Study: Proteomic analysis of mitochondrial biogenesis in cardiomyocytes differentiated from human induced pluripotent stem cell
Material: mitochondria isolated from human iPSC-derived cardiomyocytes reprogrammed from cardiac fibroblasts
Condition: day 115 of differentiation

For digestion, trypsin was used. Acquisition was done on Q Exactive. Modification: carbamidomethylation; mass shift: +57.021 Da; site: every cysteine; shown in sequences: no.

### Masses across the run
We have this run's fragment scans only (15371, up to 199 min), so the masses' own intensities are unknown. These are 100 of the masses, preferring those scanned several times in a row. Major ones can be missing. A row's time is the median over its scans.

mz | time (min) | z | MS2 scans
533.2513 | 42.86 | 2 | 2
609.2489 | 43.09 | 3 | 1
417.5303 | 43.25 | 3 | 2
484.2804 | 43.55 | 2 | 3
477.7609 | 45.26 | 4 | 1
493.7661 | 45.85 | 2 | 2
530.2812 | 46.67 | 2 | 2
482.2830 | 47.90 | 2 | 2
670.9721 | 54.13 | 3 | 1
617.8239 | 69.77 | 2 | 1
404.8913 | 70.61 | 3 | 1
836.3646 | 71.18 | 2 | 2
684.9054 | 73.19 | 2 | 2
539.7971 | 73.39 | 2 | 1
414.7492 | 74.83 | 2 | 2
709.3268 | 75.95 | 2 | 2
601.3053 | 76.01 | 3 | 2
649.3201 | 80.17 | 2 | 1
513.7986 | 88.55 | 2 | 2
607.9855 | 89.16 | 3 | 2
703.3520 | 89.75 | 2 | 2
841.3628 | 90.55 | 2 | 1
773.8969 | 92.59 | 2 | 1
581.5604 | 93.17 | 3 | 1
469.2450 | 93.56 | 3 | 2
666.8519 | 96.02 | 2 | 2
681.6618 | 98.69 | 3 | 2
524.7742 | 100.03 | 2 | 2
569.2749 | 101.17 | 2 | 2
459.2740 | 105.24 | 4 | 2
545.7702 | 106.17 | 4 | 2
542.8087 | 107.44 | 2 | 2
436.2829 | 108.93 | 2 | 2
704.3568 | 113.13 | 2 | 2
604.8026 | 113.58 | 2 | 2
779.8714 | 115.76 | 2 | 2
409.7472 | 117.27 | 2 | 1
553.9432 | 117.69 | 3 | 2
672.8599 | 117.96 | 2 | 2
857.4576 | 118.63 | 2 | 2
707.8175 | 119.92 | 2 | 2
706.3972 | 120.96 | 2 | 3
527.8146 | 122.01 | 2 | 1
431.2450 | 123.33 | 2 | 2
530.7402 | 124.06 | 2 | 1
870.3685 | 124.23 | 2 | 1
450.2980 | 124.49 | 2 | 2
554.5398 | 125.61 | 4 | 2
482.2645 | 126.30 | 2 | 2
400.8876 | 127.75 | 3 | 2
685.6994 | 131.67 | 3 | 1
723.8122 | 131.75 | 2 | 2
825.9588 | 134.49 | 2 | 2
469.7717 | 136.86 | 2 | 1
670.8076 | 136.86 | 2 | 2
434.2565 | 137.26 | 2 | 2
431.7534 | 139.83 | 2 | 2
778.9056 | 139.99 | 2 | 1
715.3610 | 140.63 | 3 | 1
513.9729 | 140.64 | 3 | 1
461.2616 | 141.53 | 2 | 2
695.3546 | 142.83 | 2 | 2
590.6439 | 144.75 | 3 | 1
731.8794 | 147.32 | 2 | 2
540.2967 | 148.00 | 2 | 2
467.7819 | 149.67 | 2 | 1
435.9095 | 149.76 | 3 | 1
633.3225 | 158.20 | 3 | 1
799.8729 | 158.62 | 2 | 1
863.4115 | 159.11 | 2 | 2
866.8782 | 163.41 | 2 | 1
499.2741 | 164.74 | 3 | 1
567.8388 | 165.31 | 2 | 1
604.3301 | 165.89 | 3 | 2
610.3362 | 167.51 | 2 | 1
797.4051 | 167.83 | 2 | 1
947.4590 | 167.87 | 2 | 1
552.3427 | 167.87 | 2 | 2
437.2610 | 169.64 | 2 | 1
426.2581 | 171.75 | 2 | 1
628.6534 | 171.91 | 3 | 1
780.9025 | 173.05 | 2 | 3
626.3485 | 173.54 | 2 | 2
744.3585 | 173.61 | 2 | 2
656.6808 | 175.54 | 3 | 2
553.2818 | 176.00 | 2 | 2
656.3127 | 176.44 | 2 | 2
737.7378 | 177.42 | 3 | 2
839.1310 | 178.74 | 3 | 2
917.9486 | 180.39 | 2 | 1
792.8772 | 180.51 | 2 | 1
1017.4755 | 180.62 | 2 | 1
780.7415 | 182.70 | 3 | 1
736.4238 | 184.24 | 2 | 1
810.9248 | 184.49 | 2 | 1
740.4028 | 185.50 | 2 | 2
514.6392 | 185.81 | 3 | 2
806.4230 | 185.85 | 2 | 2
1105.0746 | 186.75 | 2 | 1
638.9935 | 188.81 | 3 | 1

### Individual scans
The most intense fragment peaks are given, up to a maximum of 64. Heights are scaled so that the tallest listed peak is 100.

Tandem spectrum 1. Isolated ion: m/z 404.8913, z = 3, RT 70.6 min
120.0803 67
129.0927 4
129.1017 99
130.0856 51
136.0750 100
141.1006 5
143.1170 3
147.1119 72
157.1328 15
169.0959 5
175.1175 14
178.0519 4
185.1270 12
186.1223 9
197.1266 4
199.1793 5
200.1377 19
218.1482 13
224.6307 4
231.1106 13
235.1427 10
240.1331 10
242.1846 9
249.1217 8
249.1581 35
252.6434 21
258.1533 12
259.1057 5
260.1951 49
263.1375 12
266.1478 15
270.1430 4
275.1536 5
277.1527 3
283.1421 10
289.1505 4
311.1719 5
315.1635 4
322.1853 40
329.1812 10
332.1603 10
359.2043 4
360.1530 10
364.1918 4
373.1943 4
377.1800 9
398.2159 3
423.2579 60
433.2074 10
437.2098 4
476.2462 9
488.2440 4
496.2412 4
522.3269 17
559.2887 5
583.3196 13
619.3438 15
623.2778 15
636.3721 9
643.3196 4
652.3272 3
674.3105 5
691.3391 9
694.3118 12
Possible peptides:
1. AKEFTNVYIK | 0.99
Source protein: Polyadenylate-binding protein 1 (PABPC1, P11940) (or a close relative)
Peak identities: y1 at 147.1119 | y2 at 260.1951 | y3 at 423.2579 | y4 at 522.3269 | y5 at 636.3721 | b2 at 200.1377 | b3 at 329.1812 | b4 at 476.2462 | b5^2+ at 289.1505 | b6 at 691.3391 | y1-18 at 129.1017 | y1-17 at 130.0856 | y2-18 at 242.1846 | y5-17 at 619.3438 | b3-18 at 311.1719 | b5-18 at 559.2887 | b6-17 at 674.3105 | internal FT-18 at 231.1106 | internal VY-28 at 235.1427 | internal FT at 249.1217 | internal YI-28 at 249.1581 | internal VY at 263.1375 | internal YI at 277.1527 | internal TNV at 315.1635 | internal NVY at 377.1800 | imm. F at 120.0803 | imm. Y at 136.0750

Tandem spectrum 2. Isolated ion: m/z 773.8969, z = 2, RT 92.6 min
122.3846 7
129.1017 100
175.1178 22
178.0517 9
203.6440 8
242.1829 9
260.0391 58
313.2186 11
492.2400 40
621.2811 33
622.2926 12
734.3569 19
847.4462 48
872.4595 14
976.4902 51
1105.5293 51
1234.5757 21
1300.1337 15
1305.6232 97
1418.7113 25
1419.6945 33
Possible peptides:
1. KIADQLDNIVDM(ox)R | 0.90
Source protein: DNA polymerase epsilon catalytic subunit A (POLE, Q07864)
Peak identities: y1 at 175.1178 | y10 at 1234.5757 | y11 at 1305.6232 | y12 at 1418.7113 | b2 at 242.1829 | b3 at 313.2186

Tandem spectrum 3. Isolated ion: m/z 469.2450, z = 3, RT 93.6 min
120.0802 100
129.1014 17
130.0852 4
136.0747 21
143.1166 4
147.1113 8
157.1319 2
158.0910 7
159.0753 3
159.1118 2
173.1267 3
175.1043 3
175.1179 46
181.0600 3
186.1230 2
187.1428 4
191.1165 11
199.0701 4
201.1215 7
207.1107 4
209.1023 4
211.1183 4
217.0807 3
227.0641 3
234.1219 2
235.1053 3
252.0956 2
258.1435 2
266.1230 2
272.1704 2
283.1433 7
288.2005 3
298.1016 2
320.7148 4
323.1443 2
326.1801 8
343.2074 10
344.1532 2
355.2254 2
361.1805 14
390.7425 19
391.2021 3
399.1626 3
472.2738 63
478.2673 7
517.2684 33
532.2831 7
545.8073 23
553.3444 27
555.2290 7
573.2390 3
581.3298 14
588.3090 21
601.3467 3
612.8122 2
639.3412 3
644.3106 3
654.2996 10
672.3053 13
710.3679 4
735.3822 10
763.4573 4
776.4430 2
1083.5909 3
Possible peptides:
1. EDAFYARPLPAR | 0.99
Source protein: Membrane-bound acylglycerophosphatidylinositol O-acyltransferase MBOAT7 (MBOAT7, Q96N66)
Peak identities: y1 at 175.1179 | y3 at 343.2074 | y5 at 553.3444 | y6^2+ at 355.2254 | y7^2+ at 390.7425 | y8^2+ at 472.2738 | y9^2+ at 545.8073 | y10^2+ at 581.3298 | y1-17 at 158.0910 | y3-17 at 326.1801 | y7-17 at 763.4573 | b2-18 at 227.0641 | b3-18 at 298.1016 | a2 at 217.0807 | internal YA-28 at 207.1107 | internal YA at 235.1053 | imm. F at 120.0802 | imm. Y at 136.0747

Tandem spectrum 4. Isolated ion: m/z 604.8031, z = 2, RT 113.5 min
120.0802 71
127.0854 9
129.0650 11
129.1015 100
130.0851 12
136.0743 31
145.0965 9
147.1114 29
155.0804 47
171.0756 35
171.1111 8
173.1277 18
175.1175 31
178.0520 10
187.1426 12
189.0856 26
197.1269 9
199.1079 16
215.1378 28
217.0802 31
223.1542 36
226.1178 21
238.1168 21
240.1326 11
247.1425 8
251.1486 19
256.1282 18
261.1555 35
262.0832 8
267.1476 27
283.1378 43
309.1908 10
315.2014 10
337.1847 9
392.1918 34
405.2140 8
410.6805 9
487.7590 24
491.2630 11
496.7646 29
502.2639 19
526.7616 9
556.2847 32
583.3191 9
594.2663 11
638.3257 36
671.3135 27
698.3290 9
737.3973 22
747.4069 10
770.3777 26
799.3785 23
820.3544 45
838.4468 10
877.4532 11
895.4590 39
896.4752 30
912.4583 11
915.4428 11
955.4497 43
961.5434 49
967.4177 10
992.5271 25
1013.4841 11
Possible peptides:
1. TDPGTVFVMNK | 0.99
Source protein: Large ribosomal subunit protein mL39 (MRPL39, Q9NYK5)
Peak identities: y1 at 147.1114 | y2 at 261.1555 | y3 at 392.1918 | y4 at 491.2630 | y5 at 638.3257 | y6 at 737.3973 | y7 at 838.4468 | y8 at 895.4590 | y9 at 992.5271 | y9^2+ at 496.7646 | b2 at 217.0802 | y1-18 at 129.1015 | y1-17 at 130.0851 | y8-18 at 877.4532 | y9-18^2+ at 487.7590 | b8-18 at 799.3785 | a2 at 189.0856 | internal PGT-18 at 238.1168 | internal PGT at 256.1282 | internal GTVF at 405.2140 | internal PGTVF at 502.2639 | imm. F at 120.0802

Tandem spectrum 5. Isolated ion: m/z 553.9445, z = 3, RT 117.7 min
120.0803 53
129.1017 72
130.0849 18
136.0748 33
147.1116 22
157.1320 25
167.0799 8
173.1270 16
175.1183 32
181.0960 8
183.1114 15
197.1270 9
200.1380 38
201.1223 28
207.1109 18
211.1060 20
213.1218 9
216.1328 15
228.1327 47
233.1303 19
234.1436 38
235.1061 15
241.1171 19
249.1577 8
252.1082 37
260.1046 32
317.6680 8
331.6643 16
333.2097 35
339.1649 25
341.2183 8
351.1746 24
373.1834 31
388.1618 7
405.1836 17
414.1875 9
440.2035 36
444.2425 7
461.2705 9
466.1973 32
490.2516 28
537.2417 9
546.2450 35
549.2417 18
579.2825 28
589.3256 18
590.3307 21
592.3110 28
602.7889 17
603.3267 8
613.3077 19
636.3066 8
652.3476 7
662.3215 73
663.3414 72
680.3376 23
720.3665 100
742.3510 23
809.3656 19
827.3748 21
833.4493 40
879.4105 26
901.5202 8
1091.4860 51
Possible peptides:
1. GGHVDLTM(ox)LGAMQVSK | 0.99
Source protein: Succinyl-CoA:3-ketoacid coenzyme A transferase 1, mitochondrial (OXCT1, P55809)
Peak identities: y1 at 147.1116 | y2 at 234.1436 | y3 at 333.2097 | y4 at 461.2705 | y5 at 592.3110 | y6 at 663.3414 | y7 at 720.3665 | y8 at 833.4493 | b3 at 252.1082 | b4 at 351.1746 | b5 at 466.1973 | b6 at 579.2825 | b7 at 680.3376 | b8 at 827.3748 | b8^2+ at 414.1875 | y1-18 at 129.1017 | y1-17 at 130.0849 | y2-18 at 216.1328 | y4-17 at 444.2425 | b7-18 at 662.3215 | b7-18^2+ at 331.6643 | b8-18 at 809.3656 | b8-18^2+ at 405.1836 | internal QV-28 at 200.1380 | internal QV at 228.1327 | internal MQ at 260.1046 | internal GAMQ at 388.1618

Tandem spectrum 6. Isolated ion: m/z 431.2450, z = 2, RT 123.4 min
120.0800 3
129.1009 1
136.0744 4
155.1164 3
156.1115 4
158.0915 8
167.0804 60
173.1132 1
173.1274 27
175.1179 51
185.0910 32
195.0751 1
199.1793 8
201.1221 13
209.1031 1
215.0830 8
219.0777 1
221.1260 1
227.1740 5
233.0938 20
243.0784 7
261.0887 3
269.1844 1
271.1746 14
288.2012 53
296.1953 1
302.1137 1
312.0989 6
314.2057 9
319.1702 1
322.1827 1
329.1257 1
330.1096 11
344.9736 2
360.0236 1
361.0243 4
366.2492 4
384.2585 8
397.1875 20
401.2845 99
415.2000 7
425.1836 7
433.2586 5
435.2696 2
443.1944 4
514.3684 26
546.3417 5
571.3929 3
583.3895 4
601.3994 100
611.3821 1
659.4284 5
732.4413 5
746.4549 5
Possible peptides:
1. (ac)-M(ox)ASILLR | 0.99
Source protein: Mitochondrial proton/calcium exchanger protein (LETM1, O95202)
Peak identities: y1 at 175.1179 | y2 at 288.2012 | y3 at 401.2845 | y4 at 514.3684 | y5 at 601.3994 | b2 at 261.0887 | y1-17 at 158.0915 | y2-17 at 271.1746 | y3-17 at 384.2585 | y5-18 at 583.3895 | b2-18 at 243.0784 | b3-18 at 330.1096 | b4-18 at 443.1944 | a2 at 233.0938 | internal SI-28 at 173.1274 | internal IL-28 at 199.1793 | internal SI at 201.1221 | internal IL at 227.1740 | internal SIL-18 at 296.1953 | internal SIL at 314.2057

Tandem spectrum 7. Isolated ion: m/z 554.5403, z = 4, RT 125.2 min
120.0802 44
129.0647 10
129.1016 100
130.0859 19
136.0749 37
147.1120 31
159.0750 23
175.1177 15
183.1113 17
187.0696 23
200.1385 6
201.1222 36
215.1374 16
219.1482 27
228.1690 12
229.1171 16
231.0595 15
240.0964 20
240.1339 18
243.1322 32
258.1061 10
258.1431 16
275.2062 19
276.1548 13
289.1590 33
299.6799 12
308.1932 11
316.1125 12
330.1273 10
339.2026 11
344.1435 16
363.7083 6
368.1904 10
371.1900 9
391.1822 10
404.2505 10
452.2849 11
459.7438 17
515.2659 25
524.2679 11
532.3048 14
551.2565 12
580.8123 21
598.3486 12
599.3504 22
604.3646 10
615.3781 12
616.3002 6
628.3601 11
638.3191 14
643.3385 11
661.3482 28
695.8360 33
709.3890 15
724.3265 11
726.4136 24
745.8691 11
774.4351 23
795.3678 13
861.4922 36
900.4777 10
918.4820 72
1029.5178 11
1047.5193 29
Possible peptides:
1. VKLEQQVDDLEGSLEQEKK | 0.99
Source protein: Myosin-7 (MYH7, P12883) (or a close relative)
Peak identities: y1 at 147.1120 | y2 at 275.2062 | y3 at 404.2505 | y4 at 532.3048 | y5 at 661.3482 | y6 at 774.4351 | y8 at 918.4820 | y8^2+ at 459.7438 | y9 at 1047.5193 | y9^2+ at 524.2679 | y10^2+ at 580.8123 | y11^2+ at 638.3191 | y12^2+ at 695.8360 | b2 at 228.1690 | b5 at 598.3486 | b5^2+ at 299.6799 | b6 at 726.4136 | b6^2+ at 363.7083 | y1-18 at 129.1016 | y1-17 at 130.0859 | y4-17^2+ at 258.1431 | y5-18 at 643.3385 | y8-18 at 900.4777 | y9-18 at 1029.5178 | y9-18^2+ at 515.2659 | b4-18 at 452.2849 | b6-17 at 709.3890 | internal EG-28 at 159.0750 | internal SL-18 at 183.1113 | internal EG at 187.0696 | internal SL at 201.1222 | internal LE-28 at 215.1374 | internal DL at 229.1171 | internal DD at 231.0595 | internal EQ-18 at 240.0964 | internal LE at 243.1322 | internal EQ at 258.1061 | internal VDD at 330.1273 | internal DDL at 344.1435 | internal LEQ at 371.1900

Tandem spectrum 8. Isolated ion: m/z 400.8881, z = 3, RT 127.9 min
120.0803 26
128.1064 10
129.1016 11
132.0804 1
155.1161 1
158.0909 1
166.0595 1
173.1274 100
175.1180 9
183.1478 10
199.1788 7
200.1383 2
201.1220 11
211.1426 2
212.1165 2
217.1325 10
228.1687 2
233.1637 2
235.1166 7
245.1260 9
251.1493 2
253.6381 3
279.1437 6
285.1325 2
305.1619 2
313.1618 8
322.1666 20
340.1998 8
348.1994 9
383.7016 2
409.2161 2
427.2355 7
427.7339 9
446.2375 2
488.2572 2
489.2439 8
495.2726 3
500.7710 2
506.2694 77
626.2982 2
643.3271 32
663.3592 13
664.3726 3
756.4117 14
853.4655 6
Possible peptides:
1. SIFPIHPSFR | 0.99
Source protein: von Willebrand factor A domain-containing protein 8 (VWA8, A3KMH1)
Peak identities: y1 at 175.1180 | y3 at 409.2161 | y4 at 506.2694 | y4^2+ at 253.6381 | y5 at 643.3271 | y5^2+ at 322.1666 | y6 at 756.4117 | y7 at 853.4655 | y7^2+ at 427.2355 | y8^2+ at 500.7710 | b2 at 201.1220 | b6^2+ at 348.1994 | y1-17 at 158.0909 | y2-17 at 305.1619 | y4-18 at 488.2572 | y4-17 at 489.2439 | y4-17^2+ at 245.1260 | y5-17 at 626.2982 | y5-18^2+ at 313.1618 | a2 at 173.1274 | internal PI-28 at 183.1478 | internal PI at 211.1426 | internal HP at 235.1166 | internal IH at 251.1493 | internal FPIH at 495.2726 | imm. F at 120.0803

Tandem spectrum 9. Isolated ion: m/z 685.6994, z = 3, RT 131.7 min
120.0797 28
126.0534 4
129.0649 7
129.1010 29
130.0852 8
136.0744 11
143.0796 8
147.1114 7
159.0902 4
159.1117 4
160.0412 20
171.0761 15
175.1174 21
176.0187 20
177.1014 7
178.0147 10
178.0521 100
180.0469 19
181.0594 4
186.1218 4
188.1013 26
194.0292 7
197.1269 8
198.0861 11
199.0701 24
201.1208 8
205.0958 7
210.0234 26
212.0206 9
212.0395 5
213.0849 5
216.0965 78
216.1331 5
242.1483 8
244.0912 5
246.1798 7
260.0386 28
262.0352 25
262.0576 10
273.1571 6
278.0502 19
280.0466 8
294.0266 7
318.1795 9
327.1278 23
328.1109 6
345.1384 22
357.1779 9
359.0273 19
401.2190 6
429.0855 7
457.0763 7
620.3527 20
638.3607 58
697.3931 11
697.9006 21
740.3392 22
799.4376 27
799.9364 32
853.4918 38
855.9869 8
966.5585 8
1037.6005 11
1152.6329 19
Possible peptides:
1. NTEIGFLQDALSKPHGTVK | 0.99
Source protein: Aspartate--tRNA ligase, mitochondrial (DARS2, Q6PI48)
Peak identities: y1 at 147.1114 | y2 at 246.1798 | y6 at 638.3607 | y8 at 853.4918 | y9 at 966.5585 | y10 at 1037.6005 | y11 at 1152.6329 | y13^2+ at 697.3931 | y15^2+ at 799.4376 | y16^2+ at 855.9869 | b2 at 216.0965 | b3 at 345.1384 | y1-18 at 129.1010 | y1-17 at 130.0852 | y6-18 at 620.3527 | b2-18 at 198.0861 | b2-17 at 199.0701 | b3-18 at 327.1278 | b3-17 at 328.1109 | a2 at 188.1013 | internal GF-28 at 177.1014 | internal LS at 201.1208 | internal GF at 205.0958 | internal SK at 216.1331 | internal LQ at 242.1483 | internal QD at 244.0912 | internal IGF at 318.1795 | internal LQD at 357.1779 | imm. F at 120.0797 | y15^2+ isotope at 799.9364

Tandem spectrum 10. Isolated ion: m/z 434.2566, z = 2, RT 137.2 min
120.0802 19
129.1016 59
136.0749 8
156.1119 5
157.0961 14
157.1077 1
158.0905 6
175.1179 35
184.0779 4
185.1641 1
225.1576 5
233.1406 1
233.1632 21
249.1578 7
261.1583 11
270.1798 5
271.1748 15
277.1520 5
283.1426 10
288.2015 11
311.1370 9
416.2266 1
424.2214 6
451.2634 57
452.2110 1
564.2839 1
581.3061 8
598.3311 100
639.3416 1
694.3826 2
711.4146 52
Possible peptides:
1. GVIFYLR | 0.99
Source protein: Apoptosis-inducing factor 1, mitochondrial (AIFM1, O95831)
Peak identities: y1 at 175.1179 | y2 at 288.2015 | y3 at 451.2634 | y4 at 598.3311 | y5 at 711.4146 | b2 at 157.0961 | b3 at 270.1798 | y1-18 at 157.1077 | y1-17 at 158.0905 | y2-17 at 271.1748 | y4-17 at 581.3061 | y5-17 at 694.3826 | a2 at 129.1016 | internal IF-28 at 233.1632 | internal YL-28 at 249.1578 | internal IF at 261.1583 | internal YL at 277.1520 | internal FY-28 at 283.1426 | internal FY at 311.1370 | internal IFY at 424.2214 | imm. F at 120.0802 | imm. Y at 136.0749

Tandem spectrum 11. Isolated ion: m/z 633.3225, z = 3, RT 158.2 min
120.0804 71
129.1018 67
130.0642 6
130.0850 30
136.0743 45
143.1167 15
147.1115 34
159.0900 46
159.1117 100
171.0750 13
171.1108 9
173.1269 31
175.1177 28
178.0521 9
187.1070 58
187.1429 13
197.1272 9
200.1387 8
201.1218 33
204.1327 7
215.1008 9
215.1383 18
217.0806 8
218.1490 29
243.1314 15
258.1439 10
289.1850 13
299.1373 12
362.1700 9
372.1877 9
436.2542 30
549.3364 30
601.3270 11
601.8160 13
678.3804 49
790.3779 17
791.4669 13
Possible peptides:
1. SVWKDDTSTSLELFAAK | 0.99
Source protein: Titin (TTN, Q8WZ42)
Peak identities: y1 at 147.1115 | y2 at 218.1490 | y3 at 289.1850 | y4 at 436.2542 | y5 at 549.3364 | y6 at 678.3804 | y7 at 791.4669 | b2 at 187.1070 | y1-18 at 129.1018 | y1-17 at 130.0850 | y2-18 at 200.1387 | y2-17 at 201.1218 | a2 at 159.1117 | internal LE-28 at 215.1383 | internal DT at 217.0806 | internal LE at 243.1314 | imm. F at 120.0804 | imm. W at 159.0900

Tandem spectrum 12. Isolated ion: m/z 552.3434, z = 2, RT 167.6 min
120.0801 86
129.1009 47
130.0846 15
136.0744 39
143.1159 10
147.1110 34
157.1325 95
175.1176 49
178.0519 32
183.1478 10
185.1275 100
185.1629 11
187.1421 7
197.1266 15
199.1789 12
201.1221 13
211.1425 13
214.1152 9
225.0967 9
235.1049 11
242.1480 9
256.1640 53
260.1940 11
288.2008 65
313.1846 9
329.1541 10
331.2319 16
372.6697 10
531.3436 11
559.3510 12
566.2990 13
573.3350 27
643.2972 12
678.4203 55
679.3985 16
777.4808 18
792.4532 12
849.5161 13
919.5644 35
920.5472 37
Possible peptides:
1. LAAAVFSLAIK | 0.99
Source protein: Outer mitochondrial transmembrane helix translocase (ATAD1, Q8NBU5)
Peak identities: y1 at 147.1110 | y2 at 260.1940 | y3 at 331.2319 | y5 at 531.3436 | y6 at 678.4203 | y7 at 777.4808 | y9 at 919.5644 | b2 at 185.1275 | b3 at 256.1640 | b6 at 573.3350 | y1-18 at 129.1009 | y1-17 at 130.0846 | a2 at 157.1325 | internal SL at 201.1221 | internal AAA at 214.1152 | internal FS at 235.1049 | internal AAV at 242.1480 | internal AAAV at 313.1846 | imm. F at 120.0801

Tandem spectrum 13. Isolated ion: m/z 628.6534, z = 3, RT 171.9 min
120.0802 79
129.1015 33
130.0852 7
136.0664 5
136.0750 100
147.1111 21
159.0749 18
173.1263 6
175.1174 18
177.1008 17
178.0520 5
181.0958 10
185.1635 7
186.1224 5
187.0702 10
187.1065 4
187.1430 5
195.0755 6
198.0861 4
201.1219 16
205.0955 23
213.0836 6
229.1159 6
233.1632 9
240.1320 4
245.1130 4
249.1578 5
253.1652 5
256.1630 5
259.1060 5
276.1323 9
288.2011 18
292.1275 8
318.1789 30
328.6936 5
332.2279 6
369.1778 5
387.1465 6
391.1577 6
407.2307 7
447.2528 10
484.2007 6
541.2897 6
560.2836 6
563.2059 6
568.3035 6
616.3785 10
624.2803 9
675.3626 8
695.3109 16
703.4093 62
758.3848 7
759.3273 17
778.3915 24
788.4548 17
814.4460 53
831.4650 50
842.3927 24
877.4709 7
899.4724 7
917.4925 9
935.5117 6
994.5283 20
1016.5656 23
Possible peptides:
1. FQDGDLTLYQSNTILR | 0.99
Source protein: Glutathione S-transferase P (GSTP1, P09211)
Peak identities: y1 at 175.1174 | y2 at 288.2011 | y5 at 616.3785 | y6 at 703.4093 | y7 at 831.4650 | y8 at 994.5283 | b2 at 276.1323 | b3 at 391.1577 | b5 at 563.2059 | y7-17 at 814.4460 | y7-18^2+ at 407.2307 | b2-17 at 259.1060 | b7-18 at 759.3273 | internal DL-28 at 201.1219 | internal DL at 229.1159 | internal YQ at 292.1275 | imm. F at 120.0802 | imm. Y at 136.0750

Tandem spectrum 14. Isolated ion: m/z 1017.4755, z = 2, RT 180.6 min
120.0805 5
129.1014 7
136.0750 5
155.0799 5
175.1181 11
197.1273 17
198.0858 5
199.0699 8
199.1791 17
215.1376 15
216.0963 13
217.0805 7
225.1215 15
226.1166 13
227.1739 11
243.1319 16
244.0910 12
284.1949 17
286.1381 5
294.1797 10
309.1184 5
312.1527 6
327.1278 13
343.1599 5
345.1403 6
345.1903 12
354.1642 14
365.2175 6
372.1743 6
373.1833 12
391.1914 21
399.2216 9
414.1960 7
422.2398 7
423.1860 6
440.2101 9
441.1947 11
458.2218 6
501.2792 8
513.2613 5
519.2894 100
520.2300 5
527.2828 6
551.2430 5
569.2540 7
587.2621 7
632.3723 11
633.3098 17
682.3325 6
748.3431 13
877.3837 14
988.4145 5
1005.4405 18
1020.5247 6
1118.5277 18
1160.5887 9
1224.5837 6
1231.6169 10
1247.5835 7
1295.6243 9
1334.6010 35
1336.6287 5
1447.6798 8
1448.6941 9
Possible peptides:
1. ELESQISELQEDLESER | 0.99
Source protein: Myosin-9 (MYH9, P35579)
Peak identities: y1 at 175.1181 | y3 at 391.1914 | y4 at 520.2300 | y5 at 633.3098 | y6 at 748.3431 | y7 at 877.3837 | y8 at 1005.4405 | y9 at 1118.5277 | y11 at 1334.6010 | y12 at 1447.6798 | b2 at 243.1319 | b3 at 372.1743 | b5 at 587.2621 | y3-18 at 373.1833 | y8-17 at 988.4145 | b2-18 at 225.1215 | b3-18 at 354.1642 | b4-18 at 441.1947 | b5-18 at 569.2540 | b6-18 at 682.3325 | a2 at 215.1376 | internal ESQ-18 at 327.1278 | internal ESQ at 345.1403 | internal LESQ at 458.2218 | y12 isotope at 1448.6941
Probably mixed in: IIGLDQVAGM(ox)SETALPGAFK/2 at m/z 1017.53, with b2 at 227.1739 | b3 at 284.1949 | y2 at 294.1797 | y3 at 365.2175 | y4 at 422.2398 | y5 at 519.2894 | y6 at 632.3723 | y10 at 1020.5247 | y12 at 1224.5837 | y13 at 1295.6243

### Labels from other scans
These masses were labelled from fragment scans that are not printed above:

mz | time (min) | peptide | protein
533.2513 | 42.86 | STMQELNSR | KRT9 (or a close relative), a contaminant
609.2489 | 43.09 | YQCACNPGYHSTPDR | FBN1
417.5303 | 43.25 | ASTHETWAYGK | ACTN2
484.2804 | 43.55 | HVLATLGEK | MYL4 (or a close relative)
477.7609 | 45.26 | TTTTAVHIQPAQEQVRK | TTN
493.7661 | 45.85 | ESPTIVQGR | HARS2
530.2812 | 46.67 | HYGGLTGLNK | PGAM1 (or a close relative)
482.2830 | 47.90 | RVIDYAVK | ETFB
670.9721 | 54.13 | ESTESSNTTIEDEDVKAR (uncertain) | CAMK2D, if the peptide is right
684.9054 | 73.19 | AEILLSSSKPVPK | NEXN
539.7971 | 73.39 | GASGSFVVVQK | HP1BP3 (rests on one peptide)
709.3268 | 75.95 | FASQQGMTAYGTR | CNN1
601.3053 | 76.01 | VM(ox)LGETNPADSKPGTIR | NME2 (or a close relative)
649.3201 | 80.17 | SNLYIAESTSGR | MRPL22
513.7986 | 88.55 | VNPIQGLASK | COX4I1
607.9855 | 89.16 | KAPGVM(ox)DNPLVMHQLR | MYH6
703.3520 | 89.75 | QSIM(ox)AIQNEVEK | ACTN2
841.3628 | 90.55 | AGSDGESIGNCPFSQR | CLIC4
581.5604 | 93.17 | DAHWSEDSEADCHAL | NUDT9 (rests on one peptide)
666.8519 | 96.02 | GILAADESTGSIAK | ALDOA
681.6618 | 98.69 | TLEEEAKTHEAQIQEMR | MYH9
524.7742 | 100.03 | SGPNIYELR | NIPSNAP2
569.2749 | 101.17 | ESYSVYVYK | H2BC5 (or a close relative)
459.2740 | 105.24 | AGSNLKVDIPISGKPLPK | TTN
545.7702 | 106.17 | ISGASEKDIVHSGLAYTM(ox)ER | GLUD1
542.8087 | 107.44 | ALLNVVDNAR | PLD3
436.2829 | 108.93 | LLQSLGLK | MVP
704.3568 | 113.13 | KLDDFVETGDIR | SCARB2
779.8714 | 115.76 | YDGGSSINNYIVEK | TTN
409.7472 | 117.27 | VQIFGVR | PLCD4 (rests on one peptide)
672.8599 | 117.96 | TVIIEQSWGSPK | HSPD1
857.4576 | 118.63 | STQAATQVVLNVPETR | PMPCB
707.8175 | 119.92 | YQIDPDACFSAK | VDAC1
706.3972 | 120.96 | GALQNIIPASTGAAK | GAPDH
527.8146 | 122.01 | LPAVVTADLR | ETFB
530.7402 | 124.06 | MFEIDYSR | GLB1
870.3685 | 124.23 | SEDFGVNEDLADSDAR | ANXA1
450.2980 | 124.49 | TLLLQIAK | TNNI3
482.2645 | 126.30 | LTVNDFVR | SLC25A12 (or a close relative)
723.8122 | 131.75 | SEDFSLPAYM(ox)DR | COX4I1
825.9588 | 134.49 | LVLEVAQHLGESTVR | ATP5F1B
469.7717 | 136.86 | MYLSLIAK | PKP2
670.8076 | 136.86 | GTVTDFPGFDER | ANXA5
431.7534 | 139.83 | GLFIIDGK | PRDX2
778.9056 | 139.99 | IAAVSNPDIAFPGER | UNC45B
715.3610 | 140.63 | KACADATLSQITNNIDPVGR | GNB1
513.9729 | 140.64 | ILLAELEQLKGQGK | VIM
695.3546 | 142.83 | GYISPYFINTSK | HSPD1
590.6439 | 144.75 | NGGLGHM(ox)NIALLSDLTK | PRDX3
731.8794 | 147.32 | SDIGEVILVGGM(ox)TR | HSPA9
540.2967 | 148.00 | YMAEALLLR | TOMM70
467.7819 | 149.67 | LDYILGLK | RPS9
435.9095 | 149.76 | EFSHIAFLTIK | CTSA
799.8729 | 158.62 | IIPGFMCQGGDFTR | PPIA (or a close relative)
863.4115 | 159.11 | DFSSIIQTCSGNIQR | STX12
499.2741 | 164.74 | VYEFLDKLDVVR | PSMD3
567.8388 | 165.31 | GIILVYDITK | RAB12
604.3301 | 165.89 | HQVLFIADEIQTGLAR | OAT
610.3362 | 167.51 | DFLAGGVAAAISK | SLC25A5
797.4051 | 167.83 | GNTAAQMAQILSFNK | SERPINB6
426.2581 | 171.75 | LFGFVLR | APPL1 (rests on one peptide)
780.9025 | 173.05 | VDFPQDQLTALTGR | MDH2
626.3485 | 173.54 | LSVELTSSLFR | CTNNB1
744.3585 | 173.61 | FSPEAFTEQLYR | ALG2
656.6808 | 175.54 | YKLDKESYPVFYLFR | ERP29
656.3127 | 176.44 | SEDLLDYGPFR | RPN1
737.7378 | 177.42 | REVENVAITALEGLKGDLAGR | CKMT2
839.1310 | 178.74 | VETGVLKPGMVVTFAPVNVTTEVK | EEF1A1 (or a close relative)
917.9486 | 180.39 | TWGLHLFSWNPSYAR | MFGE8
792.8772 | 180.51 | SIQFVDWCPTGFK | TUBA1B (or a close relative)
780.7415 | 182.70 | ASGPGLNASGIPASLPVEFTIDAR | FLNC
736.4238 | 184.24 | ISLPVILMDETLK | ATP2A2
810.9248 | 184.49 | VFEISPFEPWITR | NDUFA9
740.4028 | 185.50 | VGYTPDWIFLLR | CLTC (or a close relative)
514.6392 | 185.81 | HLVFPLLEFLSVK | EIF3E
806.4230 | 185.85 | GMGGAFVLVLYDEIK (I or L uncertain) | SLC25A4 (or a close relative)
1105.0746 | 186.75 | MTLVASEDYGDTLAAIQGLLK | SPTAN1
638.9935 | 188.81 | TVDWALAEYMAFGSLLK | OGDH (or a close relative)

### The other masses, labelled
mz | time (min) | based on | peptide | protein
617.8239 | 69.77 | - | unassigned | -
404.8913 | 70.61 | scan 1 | AKEFTNVYIK | PABPC1 (or a close relative)
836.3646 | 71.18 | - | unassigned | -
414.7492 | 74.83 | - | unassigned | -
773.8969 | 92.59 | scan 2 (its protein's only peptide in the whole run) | KIADQLDNIVDM(ox)R | POLE (rests on one peptide)
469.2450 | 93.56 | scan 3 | EDAFYARPLPAR | MBOAT7
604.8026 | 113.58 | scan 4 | TDPGTVFVMNK | MRPL39
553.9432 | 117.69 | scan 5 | GGHVDLTM(ox)LGAMQVSK | OXCT1
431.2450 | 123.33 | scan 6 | (ac)-M(ox)ASILLR | LETM1
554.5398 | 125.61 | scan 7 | VKLEQQVDDLEGSLEQEKK | MYH7 (or a close relative)
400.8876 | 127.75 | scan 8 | SIFPIHPSFR | VWA8
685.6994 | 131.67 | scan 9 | NTEIGFLQDALSKPHGTVK | DARS2
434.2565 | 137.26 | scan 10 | GVIFYLR | AIFM1
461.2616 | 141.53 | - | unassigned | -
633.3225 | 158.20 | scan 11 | SVWKDDTSTSLELFAAK | TTN
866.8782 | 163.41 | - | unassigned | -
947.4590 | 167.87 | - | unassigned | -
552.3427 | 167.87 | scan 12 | LAAAVFSLAIK | ATAD1
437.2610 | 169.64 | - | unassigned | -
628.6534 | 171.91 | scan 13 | FQDGDLTLYQSNTILR | GSTP1
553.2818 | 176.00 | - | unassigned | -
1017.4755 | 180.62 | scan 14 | ELESQISELQEDLESER | MYH9

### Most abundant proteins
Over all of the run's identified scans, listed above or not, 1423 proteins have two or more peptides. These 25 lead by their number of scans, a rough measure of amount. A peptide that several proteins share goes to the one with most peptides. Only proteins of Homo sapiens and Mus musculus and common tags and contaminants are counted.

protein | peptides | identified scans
Titin (TTN, Q8WZ42) | 340 | 343
Myosin-7 (MYH7, P12883) | 132 | 211
ATP synthase F(1) complex subunit beta, mitochondrial (ATP5F1B, P06576) | 31 | 171
Myosin-9 (MYH9, P35579) | 106 | 149
ATP synthase F(1) complex subunit alpha, mitochondrial (ATP5F1A, P25705) | 35 | 138
Actin, cytoplasmic 2 (ACTG1, P63261) | 26 | 131
Filamin-C (FLNC, Q14315) | 80 | 98
Hexokinase-1 (HK1, P19367) | 54 | 94
Sarcoplasmic/endoplasmic reticulum calcium ATPase 2 (ATP2A2, P16615) | 48 | 88
Trifunctional enzyme subunit alpha, mitochondrial (HADHA, P40939) | 43 | 85
60 kDa heat shock protein, mitochondrial (HSPD1, P10809) | 45 | 82
Vimentin (VIM, P08670) | 43 | 72
Spectrin alpha chain, non-erythrocytic 1 (SPTAN1, Q13813) | 66 | 71
Non-selective voltage-gated ion channel VDAC1 (VDAC1, P21796) | 23 | 69
Alpha-actinin-1 (ACTN1, P12814) | 51 | 68
Cytoplasmic dynein 1 heavy chain 1 (DYNC1H1, Q14204) | 65 | 67
Plectin (PLEC, Q15149) | 64 | 66
Creatine kinase S-type, mitochondrial (CKMT2, P17540) | 24 | 65
Isocitrate dehydrogenase [NADP], mitochondrial (IDH2, P48735) | 29 | 63
Leucine-rich PPR motif-containing protein, mitochondrial (LRPPRC, P42704) | 55 | 62
Endoplasmic reticulum chaperone BiP (HSPA5, P11021) | 37 | 58
Myosin-6 (MYH6, P13533) | 36 | 57
Trifunctional enzyme subunit beta, mitochondrial (HADHB, P55084) | 31 | 55
Dysferlin (DYSF, O75923) | 49 | 54
MICOS complex subunit MIC60 (IMMT, Q16891) | 38 | 54